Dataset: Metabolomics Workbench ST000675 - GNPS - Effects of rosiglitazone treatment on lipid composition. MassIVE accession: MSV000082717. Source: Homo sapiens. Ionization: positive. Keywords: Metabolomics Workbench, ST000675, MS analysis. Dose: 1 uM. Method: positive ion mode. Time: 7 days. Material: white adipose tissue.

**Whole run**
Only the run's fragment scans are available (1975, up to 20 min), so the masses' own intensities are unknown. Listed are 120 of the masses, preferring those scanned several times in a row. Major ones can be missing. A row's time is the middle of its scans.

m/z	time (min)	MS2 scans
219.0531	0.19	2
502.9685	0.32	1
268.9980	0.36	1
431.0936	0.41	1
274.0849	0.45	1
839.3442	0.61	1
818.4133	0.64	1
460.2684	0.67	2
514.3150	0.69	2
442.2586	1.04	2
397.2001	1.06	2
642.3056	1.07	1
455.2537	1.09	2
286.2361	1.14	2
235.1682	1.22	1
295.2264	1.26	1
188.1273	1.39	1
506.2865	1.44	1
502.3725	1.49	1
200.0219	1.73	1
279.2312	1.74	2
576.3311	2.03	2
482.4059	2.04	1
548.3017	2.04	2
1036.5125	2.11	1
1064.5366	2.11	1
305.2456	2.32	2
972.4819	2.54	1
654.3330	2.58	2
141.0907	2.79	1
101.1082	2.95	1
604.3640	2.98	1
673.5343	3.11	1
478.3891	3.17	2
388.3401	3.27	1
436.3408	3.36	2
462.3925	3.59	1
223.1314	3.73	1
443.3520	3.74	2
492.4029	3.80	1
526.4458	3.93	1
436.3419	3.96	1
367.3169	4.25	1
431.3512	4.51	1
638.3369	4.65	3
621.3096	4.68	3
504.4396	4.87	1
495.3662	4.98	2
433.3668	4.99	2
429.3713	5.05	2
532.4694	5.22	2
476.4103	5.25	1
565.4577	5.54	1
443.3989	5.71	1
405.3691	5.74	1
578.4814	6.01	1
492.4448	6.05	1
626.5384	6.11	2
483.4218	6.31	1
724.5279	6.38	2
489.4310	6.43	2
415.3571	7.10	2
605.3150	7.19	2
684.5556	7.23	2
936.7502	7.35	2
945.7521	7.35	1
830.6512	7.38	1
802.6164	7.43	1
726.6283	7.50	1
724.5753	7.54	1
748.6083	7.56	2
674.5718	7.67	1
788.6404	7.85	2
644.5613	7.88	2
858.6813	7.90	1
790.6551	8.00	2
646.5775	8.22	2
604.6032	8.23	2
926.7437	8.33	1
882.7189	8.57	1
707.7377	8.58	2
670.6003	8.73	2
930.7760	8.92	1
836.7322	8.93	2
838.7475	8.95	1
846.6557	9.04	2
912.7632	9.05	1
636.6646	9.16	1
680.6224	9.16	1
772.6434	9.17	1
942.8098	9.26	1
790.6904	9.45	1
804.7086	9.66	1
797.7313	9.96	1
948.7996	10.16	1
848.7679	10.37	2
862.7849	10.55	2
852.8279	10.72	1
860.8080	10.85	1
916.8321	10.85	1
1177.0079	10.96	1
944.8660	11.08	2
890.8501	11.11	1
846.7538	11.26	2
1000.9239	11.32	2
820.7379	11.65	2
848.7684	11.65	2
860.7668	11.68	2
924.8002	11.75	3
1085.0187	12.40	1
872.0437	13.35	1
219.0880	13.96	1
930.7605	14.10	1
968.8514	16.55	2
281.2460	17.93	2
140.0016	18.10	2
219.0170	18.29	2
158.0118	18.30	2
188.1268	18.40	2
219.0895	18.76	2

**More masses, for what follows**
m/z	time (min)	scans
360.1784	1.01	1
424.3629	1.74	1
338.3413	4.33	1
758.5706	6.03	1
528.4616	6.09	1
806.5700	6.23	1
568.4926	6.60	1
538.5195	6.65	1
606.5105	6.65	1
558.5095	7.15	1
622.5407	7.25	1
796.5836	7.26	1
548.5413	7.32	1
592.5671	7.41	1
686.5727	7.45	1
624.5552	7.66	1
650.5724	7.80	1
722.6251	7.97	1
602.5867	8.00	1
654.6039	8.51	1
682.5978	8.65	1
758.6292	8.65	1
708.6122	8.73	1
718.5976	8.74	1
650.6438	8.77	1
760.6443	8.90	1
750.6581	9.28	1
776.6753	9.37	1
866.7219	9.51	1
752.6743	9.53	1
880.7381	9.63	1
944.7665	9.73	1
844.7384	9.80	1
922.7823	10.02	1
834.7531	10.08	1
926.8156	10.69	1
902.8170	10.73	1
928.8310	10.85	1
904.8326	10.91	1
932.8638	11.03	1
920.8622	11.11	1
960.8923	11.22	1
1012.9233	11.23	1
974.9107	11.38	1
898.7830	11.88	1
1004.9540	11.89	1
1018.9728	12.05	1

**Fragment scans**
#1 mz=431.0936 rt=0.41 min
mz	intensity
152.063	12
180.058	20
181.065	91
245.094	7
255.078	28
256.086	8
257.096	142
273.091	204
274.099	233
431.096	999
Tentatively O=C1C=CC(=C(c2ccc(O)cc2)c2ccccc2S(=O)(=O)Oc2ccccc2)C=C1 (C25H18O5S, [M+H]+). Confidence 0.68.
Peaks:
181.065 C13H9O+
257.096 C19H13O+
273.091 C19H13O2+
431.096 C25H19O5S+ (precursor)
Possible structures for C25H18O5S [M+H]+ (probability):
68% O=C1C=CC(=C(c2ccc(O)cc2)c2ccccc2S(=O)(=O)Oc2ccccc2)C=C1
32% something else

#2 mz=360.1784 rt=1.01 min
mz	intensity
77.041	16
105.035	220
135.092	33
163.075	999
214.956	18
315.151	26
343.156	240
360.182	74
Tentatively Di(propylene glycol) dibenzoate, CC(COCC(C)OC(=O)c1ccccc1)OC(=O)c1ccccc1 or a related isomer (C20H22O5, [M+NH4]+). Confidence 0.58.
Peaks:
105.035 C7H5O+
163.075 C10H11O2+
343.156 C20H23O5+ (NH3 lost)
360.182 C20H26NO5+ (precursor)
Possible structures for C20H22O5 [M+NH4]+ (probability):
40% Di(propylene glycol) dibenzoate, CC(COCC(C)OC(=O)c1ccccc1)OC(=O)c1ccccc1
8% 3-(3-benzoyloxypropoxy)propyl benzoate, O=C(OCCCOCCCOC(=O)c1ccccc1)c1ccccc1
4% 2-(2-benzoyloxypropoxy)propyl benzoate, CC(COC(=O)c1ccccc1)OCC(C)OC(=O)c1ccccc1
3% 2-(1-benzoyloxypropan-2-yloxy)propyl benzoate, CC(COC(=O)c1ccccc1)OC(C)COC(=O)c1ccccc1
45% something else

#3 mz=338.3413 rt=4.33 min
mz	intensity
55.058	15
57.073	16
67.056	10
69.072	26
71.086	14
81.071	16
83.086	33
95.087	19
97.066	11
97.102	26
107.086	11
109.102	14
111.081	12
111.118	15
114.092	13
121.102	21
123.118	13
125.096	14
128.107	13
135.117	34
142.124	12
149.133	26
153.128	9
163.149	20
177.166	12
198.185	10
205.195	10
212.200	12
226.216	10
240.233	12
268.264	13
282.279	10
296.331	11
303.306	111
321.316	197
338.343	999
C22H43NO, seen as [M+H]+: FA 22:1 amide.
Peaks:
71.086 C5H11+
81.071 C6H9+
83.086 C6H11+
95.087 C7H11+
97.066 C6H9O+
97.102 C7H13+
107.086 C8H11+
109.102 C8H13+
111.081 C7H11O+
111.118 C8H15+
114.092 C6H12NO+
121.102 C9H13+
123.118 C9H15+
125.096 C8H13O+
128.107 C7H14NO+
135.117 C10H15+
142.124 C8H16NO+
149.133 C11H17+
163.149 C12H19+
198.185 C12H24NO+
212.200 C13H26NO+
226.216 C14H28NO+
240.233 C15H30NO+ (C7H14 lost)
268.264 C17H34NO+ (C5H10 lost)
303.306 C22H39+ (H2O + NH3 lost)
321.316 C22H41O+ (NH3 lost)
338.343 C22H44NO+ (precursor)

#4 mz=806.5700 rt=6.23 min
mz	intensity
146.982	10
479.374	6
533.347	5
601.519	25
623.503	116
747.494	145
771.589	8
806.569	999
Likely the lipid PC 36:3 (C44H82NO8P, [M+Na]+). Confidence 0.81.
Peaks:
146.982 C2H5NaO4P+
747.494 C41H73NaO8P+ (C3H9N lost)
806.569 C44H82NNaO8P+ (precursor)

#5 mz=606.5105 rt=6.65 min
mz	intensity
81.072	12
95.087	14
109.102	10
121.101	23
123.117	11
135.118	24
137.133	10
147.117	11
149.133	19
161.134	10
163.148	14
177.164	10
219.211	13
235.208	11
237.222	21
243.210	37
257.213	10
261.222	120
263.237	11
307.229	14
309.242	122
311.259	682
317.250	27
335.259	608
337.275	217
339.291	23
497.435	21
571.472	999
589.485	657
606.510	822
Lipid: DG 16:1_18:3 (C37H64O5, [M+NH4]+).
Peaks:
261.222 C18H29O+
309.242 C19H33O3+
311.259 C19H35O3+
335.259 C21H35O3+
337.275 C21H37O3+
571.472 C37H63O4+ (H2O + NH3 lost)
589.485 C37H65O5+ (NH3 lost)
606.510 C37H68NO5+ (precursor)

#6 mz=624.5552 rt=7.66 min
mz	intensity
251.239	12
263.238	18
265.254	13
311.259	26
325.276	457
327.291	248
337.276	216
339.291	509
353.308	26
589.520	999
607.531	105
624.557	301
diacylglycerol; DG 35:2; C38H70O5; [M+NH4]+.
Peaks:
325.276 C20H37O3+
327.291 C20H39O3+
337.276 C21H37O3+
339.291 C21H39O3+
589.520 C38H69O4+ (H2O + NH3 lost)
607.531 C38H71O5+ (NH3 lost)
624.557 C38H74NO5+ (precursor)

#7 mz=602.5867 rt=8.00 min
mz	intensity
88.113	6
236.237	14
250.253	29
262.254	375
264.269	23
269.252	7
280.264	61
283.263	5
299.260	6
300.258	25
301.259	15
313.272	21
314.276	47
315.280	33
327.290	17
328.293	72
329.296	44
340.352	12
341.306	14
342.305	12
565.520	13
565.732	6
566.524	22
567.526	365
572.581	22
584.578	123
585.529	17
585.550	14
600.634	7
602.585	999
Tentatively the lipid Cer 40:2;O2 (C40H77NO3, [M+H-H2O]+). Confidence 0.70.
Peaks:
250.253 C17H32N+
262.254 C18H32N+
264.269 C18H34N+
280.264 C18H34NO+
572.581 C39H74NO+ (CH2O lost)
584.578 C40H74NO+ (H2O lost)
602.585 C40H76NO2+ (precursor)

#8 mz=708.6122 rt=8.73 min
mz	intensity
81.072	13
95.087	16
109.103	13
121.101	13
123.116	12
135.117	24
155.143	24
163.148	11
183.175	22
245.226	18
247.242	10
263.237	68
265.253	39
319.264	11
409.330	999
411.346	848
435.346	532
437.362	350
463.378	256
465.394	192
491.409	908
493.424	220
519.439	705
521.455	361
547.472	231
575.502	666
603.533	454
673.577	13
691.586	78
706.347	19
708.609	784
Lipid: TG 40:2 (C43H78O6, [M+NH4]+). Sum composition; the individual chains are not resolved.
Peaks:
263.237 C18H31O+
409.330 C25H45O4+
411.346 C25H47O4+
435.346 C27H47O4+
437.362 C27H49O4+
463.378 C29H51O4+
465.394 C29H53O4+
491.409 C31H55O4+
493.424 C31H57O4+
519.439 C33H59O4+
521.455 C33H61O4+
547.472 C35H63O4+
575.502 C37H67O4+
603.533 C39H71O4+
691.586 C43H79O6+ (NH3 lost)
708.609 C43H82NO6+ (precursor)

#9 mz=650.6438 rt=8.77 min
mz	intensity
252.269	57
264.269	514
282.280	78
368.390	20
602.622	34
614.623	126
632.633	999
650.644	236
ceramide; Cer 18:1;O2/24:0; C42H83NO3; [M+H]+.
Peaks:
252.269 C17H34N+
264.269 C18H34N+
282.280 C18H36NO+
614.623 C42H80NO+ (2 H2O lost)
632.633 C42H82NO2+ (H2O lost)
650.644 C42H84NO3+ (precursor)

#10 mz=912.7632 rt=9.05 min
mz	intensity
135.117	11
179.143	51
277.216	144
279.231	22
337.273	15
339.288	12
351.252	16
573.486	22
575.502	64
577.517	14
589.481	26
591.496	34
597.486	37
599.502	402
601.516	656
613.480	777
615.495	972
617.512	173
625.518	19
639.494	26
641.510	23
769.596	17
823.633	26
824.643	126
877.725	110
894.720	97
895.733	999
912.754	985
Level 3: C57H98O7 | [M+NH4]+ | TG 54:6;O or isomer. Sum composition; the individual chains are not resolved.
Peaks:
179.143 C12H19O+
277.216 C18H29O2+
601.516 C39H69O4+
613.480 C39H65O5+
615.495 C39H67O5+
895.733 C57H99O7+ (NH3 lost)

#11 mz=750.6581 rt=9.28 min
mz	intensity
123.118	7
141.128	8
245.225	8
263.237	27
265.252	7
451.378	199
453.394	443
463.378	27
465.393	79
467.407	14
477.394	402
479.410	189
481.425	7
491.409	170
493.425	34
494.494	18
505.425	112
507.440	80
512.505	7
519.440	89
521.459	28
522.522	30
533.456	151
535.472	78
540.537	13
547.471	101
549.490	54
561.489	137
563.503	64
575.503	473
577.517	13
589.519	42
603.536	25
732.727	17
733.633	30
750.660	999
Level 3: TG 43:2 | C46H84O6 | [M+NH4]+. Only the total of carbons and double bonds is known.
Peaks:
263.237 C18H31O+
451.378 C28H51O4+
453.394 C28H53O4+
463.378 C29H51O4+
465.393 C29H53O4+
477.394 C30H53O4+
479.410 C30H55O4+
491.409 C31H55O4+
493.425 C31H57O4+
505.425 C32H57O4+
507.440 C32H59O4+
519.440 C33H59O4+
521.459 C33H61O4+
522.522 C34H68NO2+
533.456 C34H61O4+
535.472 C34H63O4+
547.471 C35H63O4+
549.490 C35H65O4+
561.489 C36H65O4+
563.503 C36H67O4+
575.503 C37H67O4+
589.519 C38H69O4+
603.536 C39H71O4+
733.633 C46H85O6+ (NH3 lost)
750.660 C46H88NO6+ (precursor)

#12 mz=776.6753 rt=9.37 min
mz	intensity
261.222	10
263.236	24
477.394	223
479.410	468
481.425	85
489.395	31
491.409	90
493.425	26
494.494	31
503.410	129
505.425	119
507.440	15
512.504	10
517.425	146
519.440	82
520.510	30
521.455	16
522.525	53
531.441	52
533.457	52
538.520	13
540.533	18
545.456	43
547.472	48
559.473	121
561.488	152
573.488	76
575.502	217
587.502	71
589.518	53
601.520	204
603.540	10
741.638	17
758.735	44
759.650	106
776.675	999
Lipid: TG 45:3 (C48H86O6, [M+NH4]+).
Peaks:
263.236 C18H31O+
477.394 C30H53O4+
479.410 C30H55O4+
481.425 C30H57O4+
489.395 C31H53O4+
491.409 C31H55O4+
493.425 C31H57O4+
494.494 C32H64NO2+
503.410 C32H55O4+
505.425 C32H57O4+
517.425 C33H57O4+
519.440 C33H59O4+
520.510 C34H66NO2+
522.525 C34H68NO2+
531.441 C34H59O4+
533.457 C34H61O4+
545.456 C35H61O4+
547.472 C35H63O4+
559.473 C36H63O4+
561.488 C36H65O4+
573.488 C37H65O4+
575.502 C37H67O4+
587.502 C38H67O4+
589.518 C38H69O4+
601.520 C39H69O4+
759.650 C48H87O6+ (NH3 lost)
776.675 C48H90NO6+ (precursor)

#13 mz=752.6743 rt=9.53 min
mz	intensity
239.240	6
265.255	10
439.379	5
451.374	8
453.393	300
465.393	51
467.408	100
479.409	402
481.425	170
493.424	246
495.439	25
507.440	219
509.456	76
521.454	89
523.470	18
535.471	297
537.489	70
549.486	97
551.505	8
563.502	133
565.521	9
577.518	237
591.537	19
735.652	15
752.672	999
Lipid: TG 43:1 (C46H86O6, [M+NH4]+). Only the total of carbons and double bonds is known.
Peaks:
453.393 C28H53O4+
465.393 C29H53O4+
467.408 C29H55O4+
479.409 C30H55O4+
481.425 C30H57O4+
493.424 C31H57O4+
495.439 C31H59O4+
507.440 C32H59O4+
509.456 C32H61O4+
521.454 C33H61O4+
523.470 C33H63O4+
535.471 C34H63O4+
537.489 C34H65O4+
549.486 C35H65O4+
563.502 C36H67O4+
577.518 C37H69O4+
591.537 C38H71O4+
752.672 C46H90NO6+ (precursor)

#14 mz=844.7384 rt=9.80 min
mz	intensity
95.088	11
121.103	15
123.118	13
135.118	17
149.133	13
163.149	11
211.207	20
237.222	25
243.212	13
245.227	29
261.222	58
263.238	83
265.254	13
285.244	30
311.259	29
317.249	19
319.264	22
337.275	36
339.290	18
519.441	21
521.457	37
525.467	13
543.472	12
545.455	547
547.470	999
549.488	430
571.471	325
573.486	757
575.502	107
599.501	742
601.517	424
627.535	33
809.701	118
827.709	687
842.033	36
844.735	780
[M+NH4]+ of TG 50:4, C53H94O6 (rule-based lipid annotation).
Peaks:
261.222 C18H29O+
263.238 C18H31O+
545.455 C35H61O4+
547.470 C35H63O4+
549.488 C35H65O4+
571.471 C37H63O4+
573.486 C37H65O4+
575.502 C37H67O4+
599.501 C39H67O4+
601.517 C39H69O4+
809.701 C53H93O5+ (H2O + NH3 lost)
827.709 C53H95O6+ (NH3 lost)
844.735 C53H98NO6+ (precursor)

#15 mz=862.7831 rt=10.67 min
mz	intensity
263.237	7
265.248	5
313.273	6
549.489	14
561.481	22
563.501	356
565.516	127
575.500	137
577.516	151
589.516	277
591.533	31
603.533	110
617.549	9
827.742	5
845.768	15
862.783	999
[M+NH4]+ of TG 51:2, C54H100O6 (rule-based lipid annotation). Only the total of carbons and double bonds is known.
Peaks:
563.501 C36H67O4+
565.516 C36H69O4+
575.500 C37H67O4+
577.516 C37H69O4+
589.516 C38H69O4+
591.533 C38H71O4+
603.533 C39H71O4+
845.768 C54H101O6+ (NH3 lost)
862.783 C54H104NO6+ (precursor)

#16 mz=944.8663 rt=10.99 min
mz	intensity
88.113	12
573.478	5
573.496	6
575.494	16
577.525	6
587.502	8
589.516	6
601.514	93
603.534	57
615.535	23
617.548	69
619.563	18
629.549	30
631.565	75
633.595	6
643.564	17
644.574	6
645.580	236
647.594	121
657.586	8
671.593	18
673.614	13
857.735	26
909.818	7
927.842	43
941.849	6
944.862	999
triacylglycerol; TG 57:3; C60H110O6; [M+NH4]+.
Peaks:
88.113 C5H14N+
603.534 C39H71O4+
615.535 C40H71O4+
617.548 C40H73O4+
619.563 C40H75O4+
629.549 C41H73O4+
631.565 C41H75O4+
643.564 C42H75O4+
645.580 C42H77O4+
647.594 C42H79O4+
671.593 C44H79O4+
673.614 C44H81O4+
927.842 C60H111O6+ (NH3 lost)
944.862 C60H114NO6+ (precursor)

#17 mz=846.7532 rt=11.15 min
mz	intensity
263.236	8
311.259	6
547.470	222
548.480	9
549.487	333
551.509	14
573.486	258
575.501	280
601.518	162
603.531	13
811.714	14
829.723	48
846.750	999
Level 3: TG 50:3 | C53H96O6 | [M+NH4]+. Sum composition; the individual chains are not resolved.
Peaks:
547.470 C35H63O4+
549.487 C35H65O4+
551.509 C35H67O4+
573.486 C37H65O4+
575.501 C37H67O4+
601.518 C39H69O4+
811.714 C53H95O5+ (H2O + NH3 lost)
829.723 C53H97O6+ (NH3 lost)
846.750 C53H100NO6+ (precursor)

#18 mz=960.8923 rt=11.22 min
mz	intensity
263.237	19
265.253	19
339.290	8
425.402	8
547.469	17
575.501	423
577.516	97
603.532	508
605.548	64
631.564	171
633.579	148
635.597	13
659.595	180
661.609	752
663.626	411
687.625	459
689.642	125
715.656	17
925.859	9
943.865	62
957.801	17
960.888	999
[M+NH4]+ of TG 58:2, C61H114O6 (rule-based lipid annotation). Sum composition; the individual chains are not resolved.
Peaks:
575.501 C37H67O4+
577.516 C37H69O4+
603.532 C39H71O4+
605.548 C39H73O4+
631.564 C41H75O4+
633.579 C41H77O4+
659.595 C43H79O4+
661.609 C43H81O4+
663.626 C43H83O4+
687.625 C45H83O4+
689.642 C45H85O4+
943.865 C61H115O6+ (NH3 lost)
960.888 C61H118NO6+ (precursor)

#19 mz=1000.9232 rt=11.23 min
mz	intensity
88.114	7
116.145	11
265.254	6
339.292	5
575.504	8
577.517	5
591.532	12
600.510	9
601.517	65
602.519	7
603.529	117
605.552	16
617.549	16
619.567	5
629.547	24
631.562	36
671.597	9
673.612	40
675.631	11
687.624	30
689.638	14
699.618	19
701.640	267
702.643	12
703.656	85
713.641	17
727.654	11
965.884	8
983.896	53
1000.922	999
triacylglycerol; TG 61:3; C64H118O6; [M+NH4]+. Only the total of carbons and double bonds is known.
Peaks:
591.532 C38H71O4+
601.517 C39H69O4+
605.552 C39H73O4+
617.549 C40H73O4+
629.547 C41H73O4+
631.562 C41H75O4+
673.612 C44H81O4+
675.631 C44H83O4+
701.640 C46H85O4+
703.656 C46H87O4+
713.641 C47H85O4+
983.896 C64H119O6+ (NH3 lost)
1000.922 C64H122NO6+ (precursor)

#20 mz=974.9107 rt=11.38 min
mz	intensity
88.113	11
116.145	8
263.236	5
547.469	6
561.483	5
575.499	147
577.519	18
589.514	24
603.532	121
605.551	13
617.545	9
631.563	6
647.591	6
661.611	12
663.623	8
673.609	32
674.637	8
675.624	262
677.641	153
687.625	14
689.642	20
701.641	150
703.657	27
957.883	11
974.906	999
Lipid: TG 59:2 (C62H116O6, [M+NH4]+).
Peaks:
88.113 C5H14N+
577.519 C37H69O4+
603.532 C39H71O4+
605.551 C39H73O4+
661.611 C43H81O4+
673.609 C44H81O4+
675.624 C44H83O4+
677.641 C44H85O4+
687.625 C45H83O4+
689.642 C45H85O4+
701.641 C46H85O4+
703.657 C46H87O4+
957.883 C62H117O6+ (NH3 lost)
974.906 C62H120NO6+ (precursor)

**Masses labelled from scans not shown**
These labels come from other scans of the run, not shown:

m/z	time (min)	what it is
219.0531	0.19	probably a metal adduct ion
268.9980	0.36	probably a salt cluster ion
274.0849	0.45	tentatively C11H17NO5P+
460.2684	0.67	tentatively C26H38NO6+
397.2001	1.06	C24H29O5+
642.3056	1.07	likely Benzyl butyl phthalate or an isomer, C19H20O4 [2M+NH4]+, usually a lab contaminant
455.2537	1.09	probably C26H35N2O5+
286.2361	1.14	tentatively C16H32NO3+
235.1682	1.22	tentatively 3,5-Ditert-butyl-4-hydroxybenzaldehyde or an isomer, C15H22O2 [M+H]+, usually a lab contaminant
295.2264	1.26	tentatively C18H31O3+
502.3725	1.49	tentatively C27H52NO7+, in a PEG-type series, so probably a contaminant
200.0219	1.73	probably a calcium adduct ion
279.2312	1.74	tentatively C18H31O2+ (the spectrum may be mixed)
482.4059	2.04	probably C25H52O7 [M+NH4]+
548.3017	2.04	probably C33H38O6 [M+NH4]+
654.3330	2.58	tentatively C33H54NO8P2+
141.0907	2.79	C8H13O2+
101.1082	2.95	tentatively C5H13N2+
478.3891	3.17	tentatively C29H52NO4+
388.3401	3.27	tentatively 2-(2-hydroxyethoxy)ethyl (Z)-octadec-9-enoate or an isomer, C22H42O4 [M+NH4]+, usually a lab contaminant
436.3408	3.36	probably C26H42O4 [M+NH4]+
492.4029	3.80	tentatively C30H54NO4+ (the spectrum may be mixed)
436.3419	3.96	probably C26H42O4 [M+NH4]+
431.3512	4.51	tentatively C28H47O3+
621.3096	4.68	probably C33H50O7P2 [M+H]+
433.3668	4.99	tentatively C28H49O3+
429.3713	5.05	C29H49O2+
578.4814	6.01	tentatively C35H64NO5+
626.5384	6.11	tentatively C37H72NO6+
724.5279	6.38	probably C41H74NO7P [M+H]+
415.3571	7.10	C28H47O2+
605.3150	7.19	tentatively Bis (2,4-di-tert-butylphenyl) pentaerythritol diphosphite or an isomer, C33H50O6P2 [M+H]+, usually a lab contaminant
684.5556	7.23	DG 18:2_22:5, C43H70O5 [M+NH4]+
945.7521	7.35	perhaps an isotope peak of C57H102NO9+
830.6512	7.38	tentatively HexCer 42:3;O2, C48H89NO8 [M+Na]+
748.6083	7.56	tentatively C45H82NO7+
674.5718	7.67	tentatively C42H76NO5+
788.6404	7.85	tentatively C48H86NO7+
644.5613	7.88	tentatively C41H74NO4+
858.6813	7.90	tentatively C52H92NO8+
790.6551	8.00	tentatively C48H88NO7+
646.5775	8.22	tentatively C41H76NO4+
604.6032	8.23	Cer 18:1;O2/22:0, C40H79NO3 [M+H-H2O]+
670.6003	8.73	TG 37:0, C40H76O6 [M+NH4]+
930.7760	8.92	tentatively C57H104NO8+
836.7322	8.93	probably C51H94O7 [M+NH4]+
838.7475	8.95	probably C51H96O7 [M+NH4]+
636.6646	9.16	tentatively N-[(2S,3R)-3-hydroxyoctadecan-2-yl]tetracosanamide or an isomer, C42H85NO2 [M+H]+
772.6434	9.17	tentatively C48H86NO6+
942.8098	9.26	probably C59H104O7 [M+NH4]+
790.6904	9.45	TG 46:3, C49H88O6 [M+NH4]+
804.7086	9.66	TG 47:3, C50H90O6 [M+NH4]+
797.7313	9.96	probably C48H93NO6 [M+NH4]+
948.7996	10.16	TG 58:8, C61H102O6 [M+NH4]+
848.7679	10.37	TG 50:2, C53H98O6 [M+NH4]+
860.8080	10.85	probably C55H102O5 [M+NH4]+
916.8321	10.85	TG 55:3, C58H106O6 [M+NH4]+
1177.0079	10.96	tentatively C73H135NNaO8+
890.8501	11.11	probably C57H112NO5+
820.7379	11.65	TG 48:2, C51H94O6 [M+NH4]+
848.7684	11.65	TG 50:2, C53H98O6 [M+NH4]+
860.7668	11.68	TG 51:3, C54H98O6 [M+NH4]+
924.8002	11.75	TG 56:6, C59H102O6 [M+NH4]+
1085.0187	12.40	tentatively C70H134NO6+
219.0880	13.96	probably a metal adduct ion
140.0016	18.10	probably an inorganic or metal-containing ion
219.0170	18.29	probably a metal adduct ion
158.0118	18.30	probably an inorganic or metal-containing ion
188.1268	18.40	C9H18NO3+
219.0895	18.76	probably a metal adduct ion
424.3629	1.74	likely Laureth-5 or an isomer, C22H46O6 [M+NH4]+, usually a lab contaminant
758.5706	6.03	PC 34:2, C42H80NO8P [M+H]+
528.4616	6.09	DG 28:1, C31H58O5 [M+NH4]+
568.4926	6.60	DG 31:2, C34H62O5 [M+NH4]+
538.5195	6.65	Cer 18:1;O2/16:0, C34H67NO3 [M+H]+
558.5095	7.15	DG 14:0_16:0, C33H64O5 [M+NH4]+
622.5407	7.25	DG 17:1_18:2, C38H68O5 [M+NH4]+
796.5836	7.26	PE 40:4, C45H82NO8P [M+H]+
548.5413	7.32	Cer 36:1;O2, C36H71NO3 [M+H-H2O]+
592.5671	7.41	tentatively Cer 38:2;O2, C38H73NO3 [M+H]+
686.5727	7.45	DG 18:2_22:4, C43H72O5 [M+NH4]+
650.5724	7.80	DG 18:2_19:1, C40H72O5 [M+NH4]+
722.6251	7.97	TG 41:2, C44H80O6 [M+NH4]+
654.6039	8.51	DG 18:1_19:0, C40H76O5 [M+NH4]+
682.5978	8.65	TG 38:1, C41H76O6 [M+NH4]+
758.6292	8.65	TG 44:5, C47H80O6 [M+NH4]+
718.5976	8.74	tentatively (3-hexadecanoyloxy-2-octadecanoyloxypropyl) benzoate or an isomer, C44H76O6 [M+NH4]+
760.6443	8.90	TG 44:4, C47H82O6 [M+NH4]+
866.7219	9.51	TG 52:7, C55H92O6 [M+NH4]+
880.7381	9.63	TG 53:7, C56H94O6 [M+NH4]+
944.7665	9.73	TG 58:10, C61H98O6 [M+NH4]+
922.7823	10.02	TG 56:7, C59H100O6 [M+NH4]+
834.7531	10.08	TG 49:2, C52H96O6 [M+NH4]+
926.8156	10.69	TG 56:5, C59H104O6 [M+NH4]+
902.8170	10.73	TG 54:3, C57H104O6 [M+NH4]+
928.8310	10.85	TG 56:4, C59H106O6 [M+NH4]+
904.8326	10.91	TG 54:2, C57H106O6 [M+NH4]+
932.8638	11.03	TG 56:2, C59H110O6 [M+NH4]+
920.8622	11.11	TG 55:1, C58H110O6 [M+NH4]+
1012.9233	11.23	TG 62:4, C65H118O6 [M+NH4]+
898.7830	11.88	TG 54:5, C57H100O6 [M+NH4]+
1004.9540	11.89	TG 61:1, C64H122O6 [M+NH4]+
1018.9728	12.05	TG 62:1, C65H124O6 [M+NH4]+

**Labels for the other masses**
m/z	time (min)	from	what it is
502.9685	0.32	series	probably a PEG-type polymer or detergent, one of a series with steps of C2H4O
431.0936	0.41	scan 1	tentatively O=C1C=CC(=C(c2ccc(O)cc2)c2ccccc2S(=O)(=O)Oc2ccccc2)C=C1, C25H18O5S [M+H]+, usually a lab contaminant
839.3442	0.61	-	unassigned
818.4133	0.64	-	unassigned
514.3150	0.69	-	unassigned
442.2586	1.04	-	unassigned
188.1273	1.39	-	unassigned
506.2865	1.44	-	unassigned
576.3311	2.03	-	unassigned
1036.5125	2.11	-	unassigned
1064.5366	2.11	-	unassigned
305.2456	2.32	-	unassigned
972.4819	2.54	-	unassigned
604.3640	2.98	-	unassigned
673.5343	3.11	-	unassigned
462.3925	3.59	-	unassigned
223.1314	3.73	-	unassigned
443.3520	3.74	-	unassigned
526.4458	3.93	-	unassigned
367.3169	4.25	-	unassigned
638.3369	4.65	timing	probably [M+NH4]+ of the molecule that gives 621.3096 (C33H50O7P2)
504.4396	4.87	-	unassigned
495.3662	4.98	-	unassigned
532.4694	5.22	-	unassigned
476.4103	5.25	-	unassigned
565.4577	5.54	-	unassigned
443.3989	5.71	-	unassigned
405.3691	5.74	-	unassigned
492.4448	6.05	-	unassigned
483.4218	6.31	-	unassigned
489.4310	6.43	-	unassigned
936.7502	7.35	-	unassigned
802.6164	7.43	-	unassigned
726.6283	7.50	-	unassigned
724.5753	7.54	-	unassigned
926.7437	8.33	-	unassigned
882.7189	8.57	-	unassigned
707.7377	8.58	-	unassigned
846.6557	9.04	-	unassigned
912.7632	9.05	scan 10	tentatively TG 54:6;O or an isomer, C57H98O7 [M+NH4]+
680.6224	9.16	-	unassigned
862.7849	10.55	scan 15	TG 51:2, C54H100O6 [M+NH4]+
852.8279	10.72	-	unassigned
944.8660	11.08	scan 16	TG 57:3, C60H110O6 [M+NH4]+
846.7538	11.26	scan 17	TG 50:3, C53H96O6 [M+NH4]+
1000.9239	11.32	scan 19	TG 61:3, C64H118O6 [M+NH4]+
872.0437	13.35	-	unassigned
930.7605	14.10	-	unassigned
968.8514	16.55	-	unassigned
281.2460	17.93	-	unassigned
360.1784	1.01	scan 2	tentatively Di(propylene glycol) dibenzoate or an isomer, C20H22O5 [M+NH4]+, usually a lab contaminant
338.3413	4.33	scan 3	putatively FA 22:1 amide, C22H43NO [M+H]+, usually a lab contaminant
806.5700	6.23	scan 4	likely PC 36:3, C44H82NO8P [M+Na]+
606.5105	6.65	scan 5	DG 16:1_18:3, C37H64O5 [M+NH4]+
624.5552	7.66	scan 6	DG 35:2, C38H70O5 [M+NH4]+
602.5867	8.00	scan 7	tentatively Cer 40:2;O2, C40H77NO3 [M+H-H2O]+
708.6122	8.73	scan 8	TG 40:2, C43H78O6 [M+NH4]+
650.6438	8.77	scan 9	Cer 18:1;O2/24:0, C42H83NO3 [M+H]+
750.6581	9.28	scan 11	TG 43:2, C46H84O6 [M+NH4]+
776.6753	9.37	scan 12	TG 45:3, C48H86O6 [M+NH4]+
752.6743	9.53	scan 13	TG 43:1, C46H86O6 [M+NH4]+
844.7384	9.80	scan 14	TG 50:4, C53H94O6 [M+NH4]+
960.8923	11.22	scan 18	TG 58:2, C61H114O6 [M+NH4]+
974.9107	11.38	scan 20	TG 59:2, C62H116O6 [M+NH4]+

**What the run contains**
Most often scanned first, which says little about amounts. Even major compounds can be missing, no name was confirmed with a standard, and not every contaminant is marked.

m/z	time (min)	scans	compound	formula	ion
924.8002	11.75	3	TG 56:6	C59H102O6	[M+NH4]+
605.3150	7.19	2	tentatively Bis (2,4-di-tert-butylphenyl) pentaerythritol diphosphite or an isomer, usually a lab contaminant	C33H50O6P2	[M+H]+
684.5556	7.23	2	DG 18:2_22:5	C43H70O5	[M+NH4]+
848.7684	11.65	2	TG 50:2	C53H98O6	[M+NH4]+
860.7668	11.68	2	TG 51:3	C54H98O6	[M+NH4]+
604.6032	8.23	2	Cer 18:1;O2/22:0	C40H79NO3	[M+H-H2O]+
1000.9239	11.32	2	TG 61:3	C64H118O6	[M+NH4]+
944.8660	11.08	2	TG 57:3	C60H110O6	[M+NH4]+
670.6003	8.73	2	TG 37:0	C40H76O6	[M+NH4]+
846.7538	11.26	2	TG 50:3	C53H96O6	[M+NH4]+
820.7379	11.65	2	TG 48:2	C51H94O6	[M+NH4]+
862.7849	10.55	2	TG 51:2	C54H100O6	[M+NH4]+
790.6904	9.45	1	TG 46:3	C49H88O6	[M+NH4]+
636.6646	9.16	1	tentatively N-[(2S,3R)-3-hydroxyoctadecan-2-yl]tetracosanamide or an isomer	C42H85NO2	[M+H]+
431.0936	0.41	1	tentatively O=C1C=CC(=C(c2ccc(O)cc2)c2ccccc2S(=O)(=O)Oc2ccccc2)C=C1, usually a lab contaminant	C25H18O5S	[M+H]+
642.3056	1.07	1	likely Benzyl butyl phthalate or an isomer, usually a lab contaminant	C19H20O4	[2M+NH4]+
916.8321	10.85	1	TG 55:3	C58H106O6	[M+NH4]+
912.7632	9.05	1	tentatively TG 54:6;O or an isomer	C57H98O7	[M+NH4]+
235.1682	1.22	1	tentatively 3,5-Ditert-butyl-4-hydroxybenzaldehyde or an isomer, usually a lab contaminant	C15H22O2	[M+H]+
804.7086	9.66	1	TG 47:3	C50H90O6	[M+NH4]+
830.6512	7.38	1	tentatively HexCer 42:3;O2	C48H89NO8	[M+Na]+
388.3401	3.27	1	tentatively 2-(2-hydroxyethoxy)ethyl (Z)-octadec-9-enoate or an isomer, usually a lab contaminant	C22H42O4	[M+NH4]+
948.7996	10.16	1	TG 58:8	C61H102O6	[M+NH4]+
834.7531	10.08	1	TG 49:2	C52H96O6	[M+NH4]+
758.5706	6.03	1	PC 34:2	C42H80NO8P	[M+H]+
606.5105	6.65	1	DG 16:1_18:3	C37H64O5	[M+NH4]+
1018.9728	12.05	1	TG 62:1	C65H124O6	[M+NH4]+
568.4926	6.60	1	DG 31:2	C34H62O5	[M+NH4]+
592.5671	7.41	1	tentatively Cer 38:2;O2	C38H73NO3	[M+H]+
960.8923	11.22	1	TG 58:2	C61H114O6	[M+NH4]+
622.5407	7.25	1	DG 17:1_18:2	C38H68O5	[M+NH4]+
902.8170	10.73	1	TG 54:3	C57H104O6	[M+NH4]+
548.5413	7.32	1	Cer 36:1;O2	C36H71NO3	[M+H-H2O]+
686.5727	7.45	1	DG 18:2_22:4	C43H72O5	[M+NH4]+
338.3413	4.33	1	putatively FA 22:1 amide, usually a lab contaminant	C22H43NO	[M+H]+
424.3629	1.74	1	likely Laureth-5 or an isomer, usually a lab contaminant	C22H46O6	[M+NH4]+
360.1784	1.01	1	tentatively Di(propylene glycol) dibenzoate or an isomer, usually a lab contaminant	C20H22O5	[M+NH4]+
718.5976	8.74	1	tentatively (3-hexadecanoyloxy-2-octadecanoyloxypropyl) benzoate or an isomer	C44H76O6	[M+NH4]+
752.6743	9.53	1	TG 43:1	C46H86O6	[M+NH4]+
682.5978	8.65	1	TG 38:1	C41H76O6	[M+NH4]+
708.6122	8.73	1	TG 40:2	C43H78O6	[M+NH4]+
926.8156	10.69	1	TG 56:5	C59H104O6	[M+NH4]+
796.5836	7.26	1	PE 40:4	C45H82NO8P	[M+H]+
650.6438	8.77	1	Cer 18:1;O2/24:0	C42H83NO3	[M+H]+
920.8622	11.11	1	TG 55:1	C58H110O6	[M+NH4]+
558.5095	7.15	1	DG 14:0_16:0	C33H64O5	[M+NH4]+
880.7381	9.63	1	TG 53:7	C56H94O6	[M+NH4]+
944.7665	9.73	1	TG 58:10	C61H98O6	[M+NH4]+
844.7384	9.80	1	TG 50:4	C53H94O6	[M+NH4]+
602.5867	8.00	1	tentatively Cer 40:2;O2	C40H77NO3	[M+H-H2O]+
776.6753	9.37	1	TG 45:3	C48H86O6	[M+NH4]+
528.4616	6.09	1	DG 28:1	C31H58O5	[M+NH4]+
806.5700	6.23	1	likely PC 36:3	C44H82NO8P	[M+Na]+
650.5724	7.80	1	DG 18:2_19:1	C40H72O5	[M+NH4]+
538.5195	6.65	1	Cer 18:1;O2/16:0	C34H67NO3	[M+H]+
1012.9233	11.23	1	TG 62:4	C65H118O6	[M+NH4]+
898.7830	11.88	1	TG 54:5	C57H100O6	[M+NH4]+
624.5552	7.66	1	DG 35:2	C38H70O5	[M+NH4]+
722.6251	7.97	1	TG 41:2	C44H80O6	[M+NH4]+
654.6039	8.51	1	DG 18:1_19:0	C40H76O5	[M+NH4]+
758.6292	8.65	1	TG 44:5	C47H80O6	[M+NH4]+
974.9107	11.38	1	TG 59:2	C62H116O6	[M+NH4]+
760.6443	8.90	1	TG 44:4	C47H82O6	[M+NH4]+
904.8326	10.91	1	TG 54:2	C57H106O6	[M+NH4]+
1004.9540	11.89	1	TG 61:1	C64H122O6	[M+NH4]+
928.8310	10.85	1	TG 56:4	C59H106O6	[M+NH4]+
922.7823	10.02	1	TG 56:7	C59H100O6	[M+NH4]+
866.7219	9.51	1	TG 52:7	C55H92O6	[M+NH4]+
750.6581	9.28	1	TG 43:2	C46H84O6	[M+NH4]+
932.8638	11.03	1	TG 56:2	C59H110O6	[M+NH4]+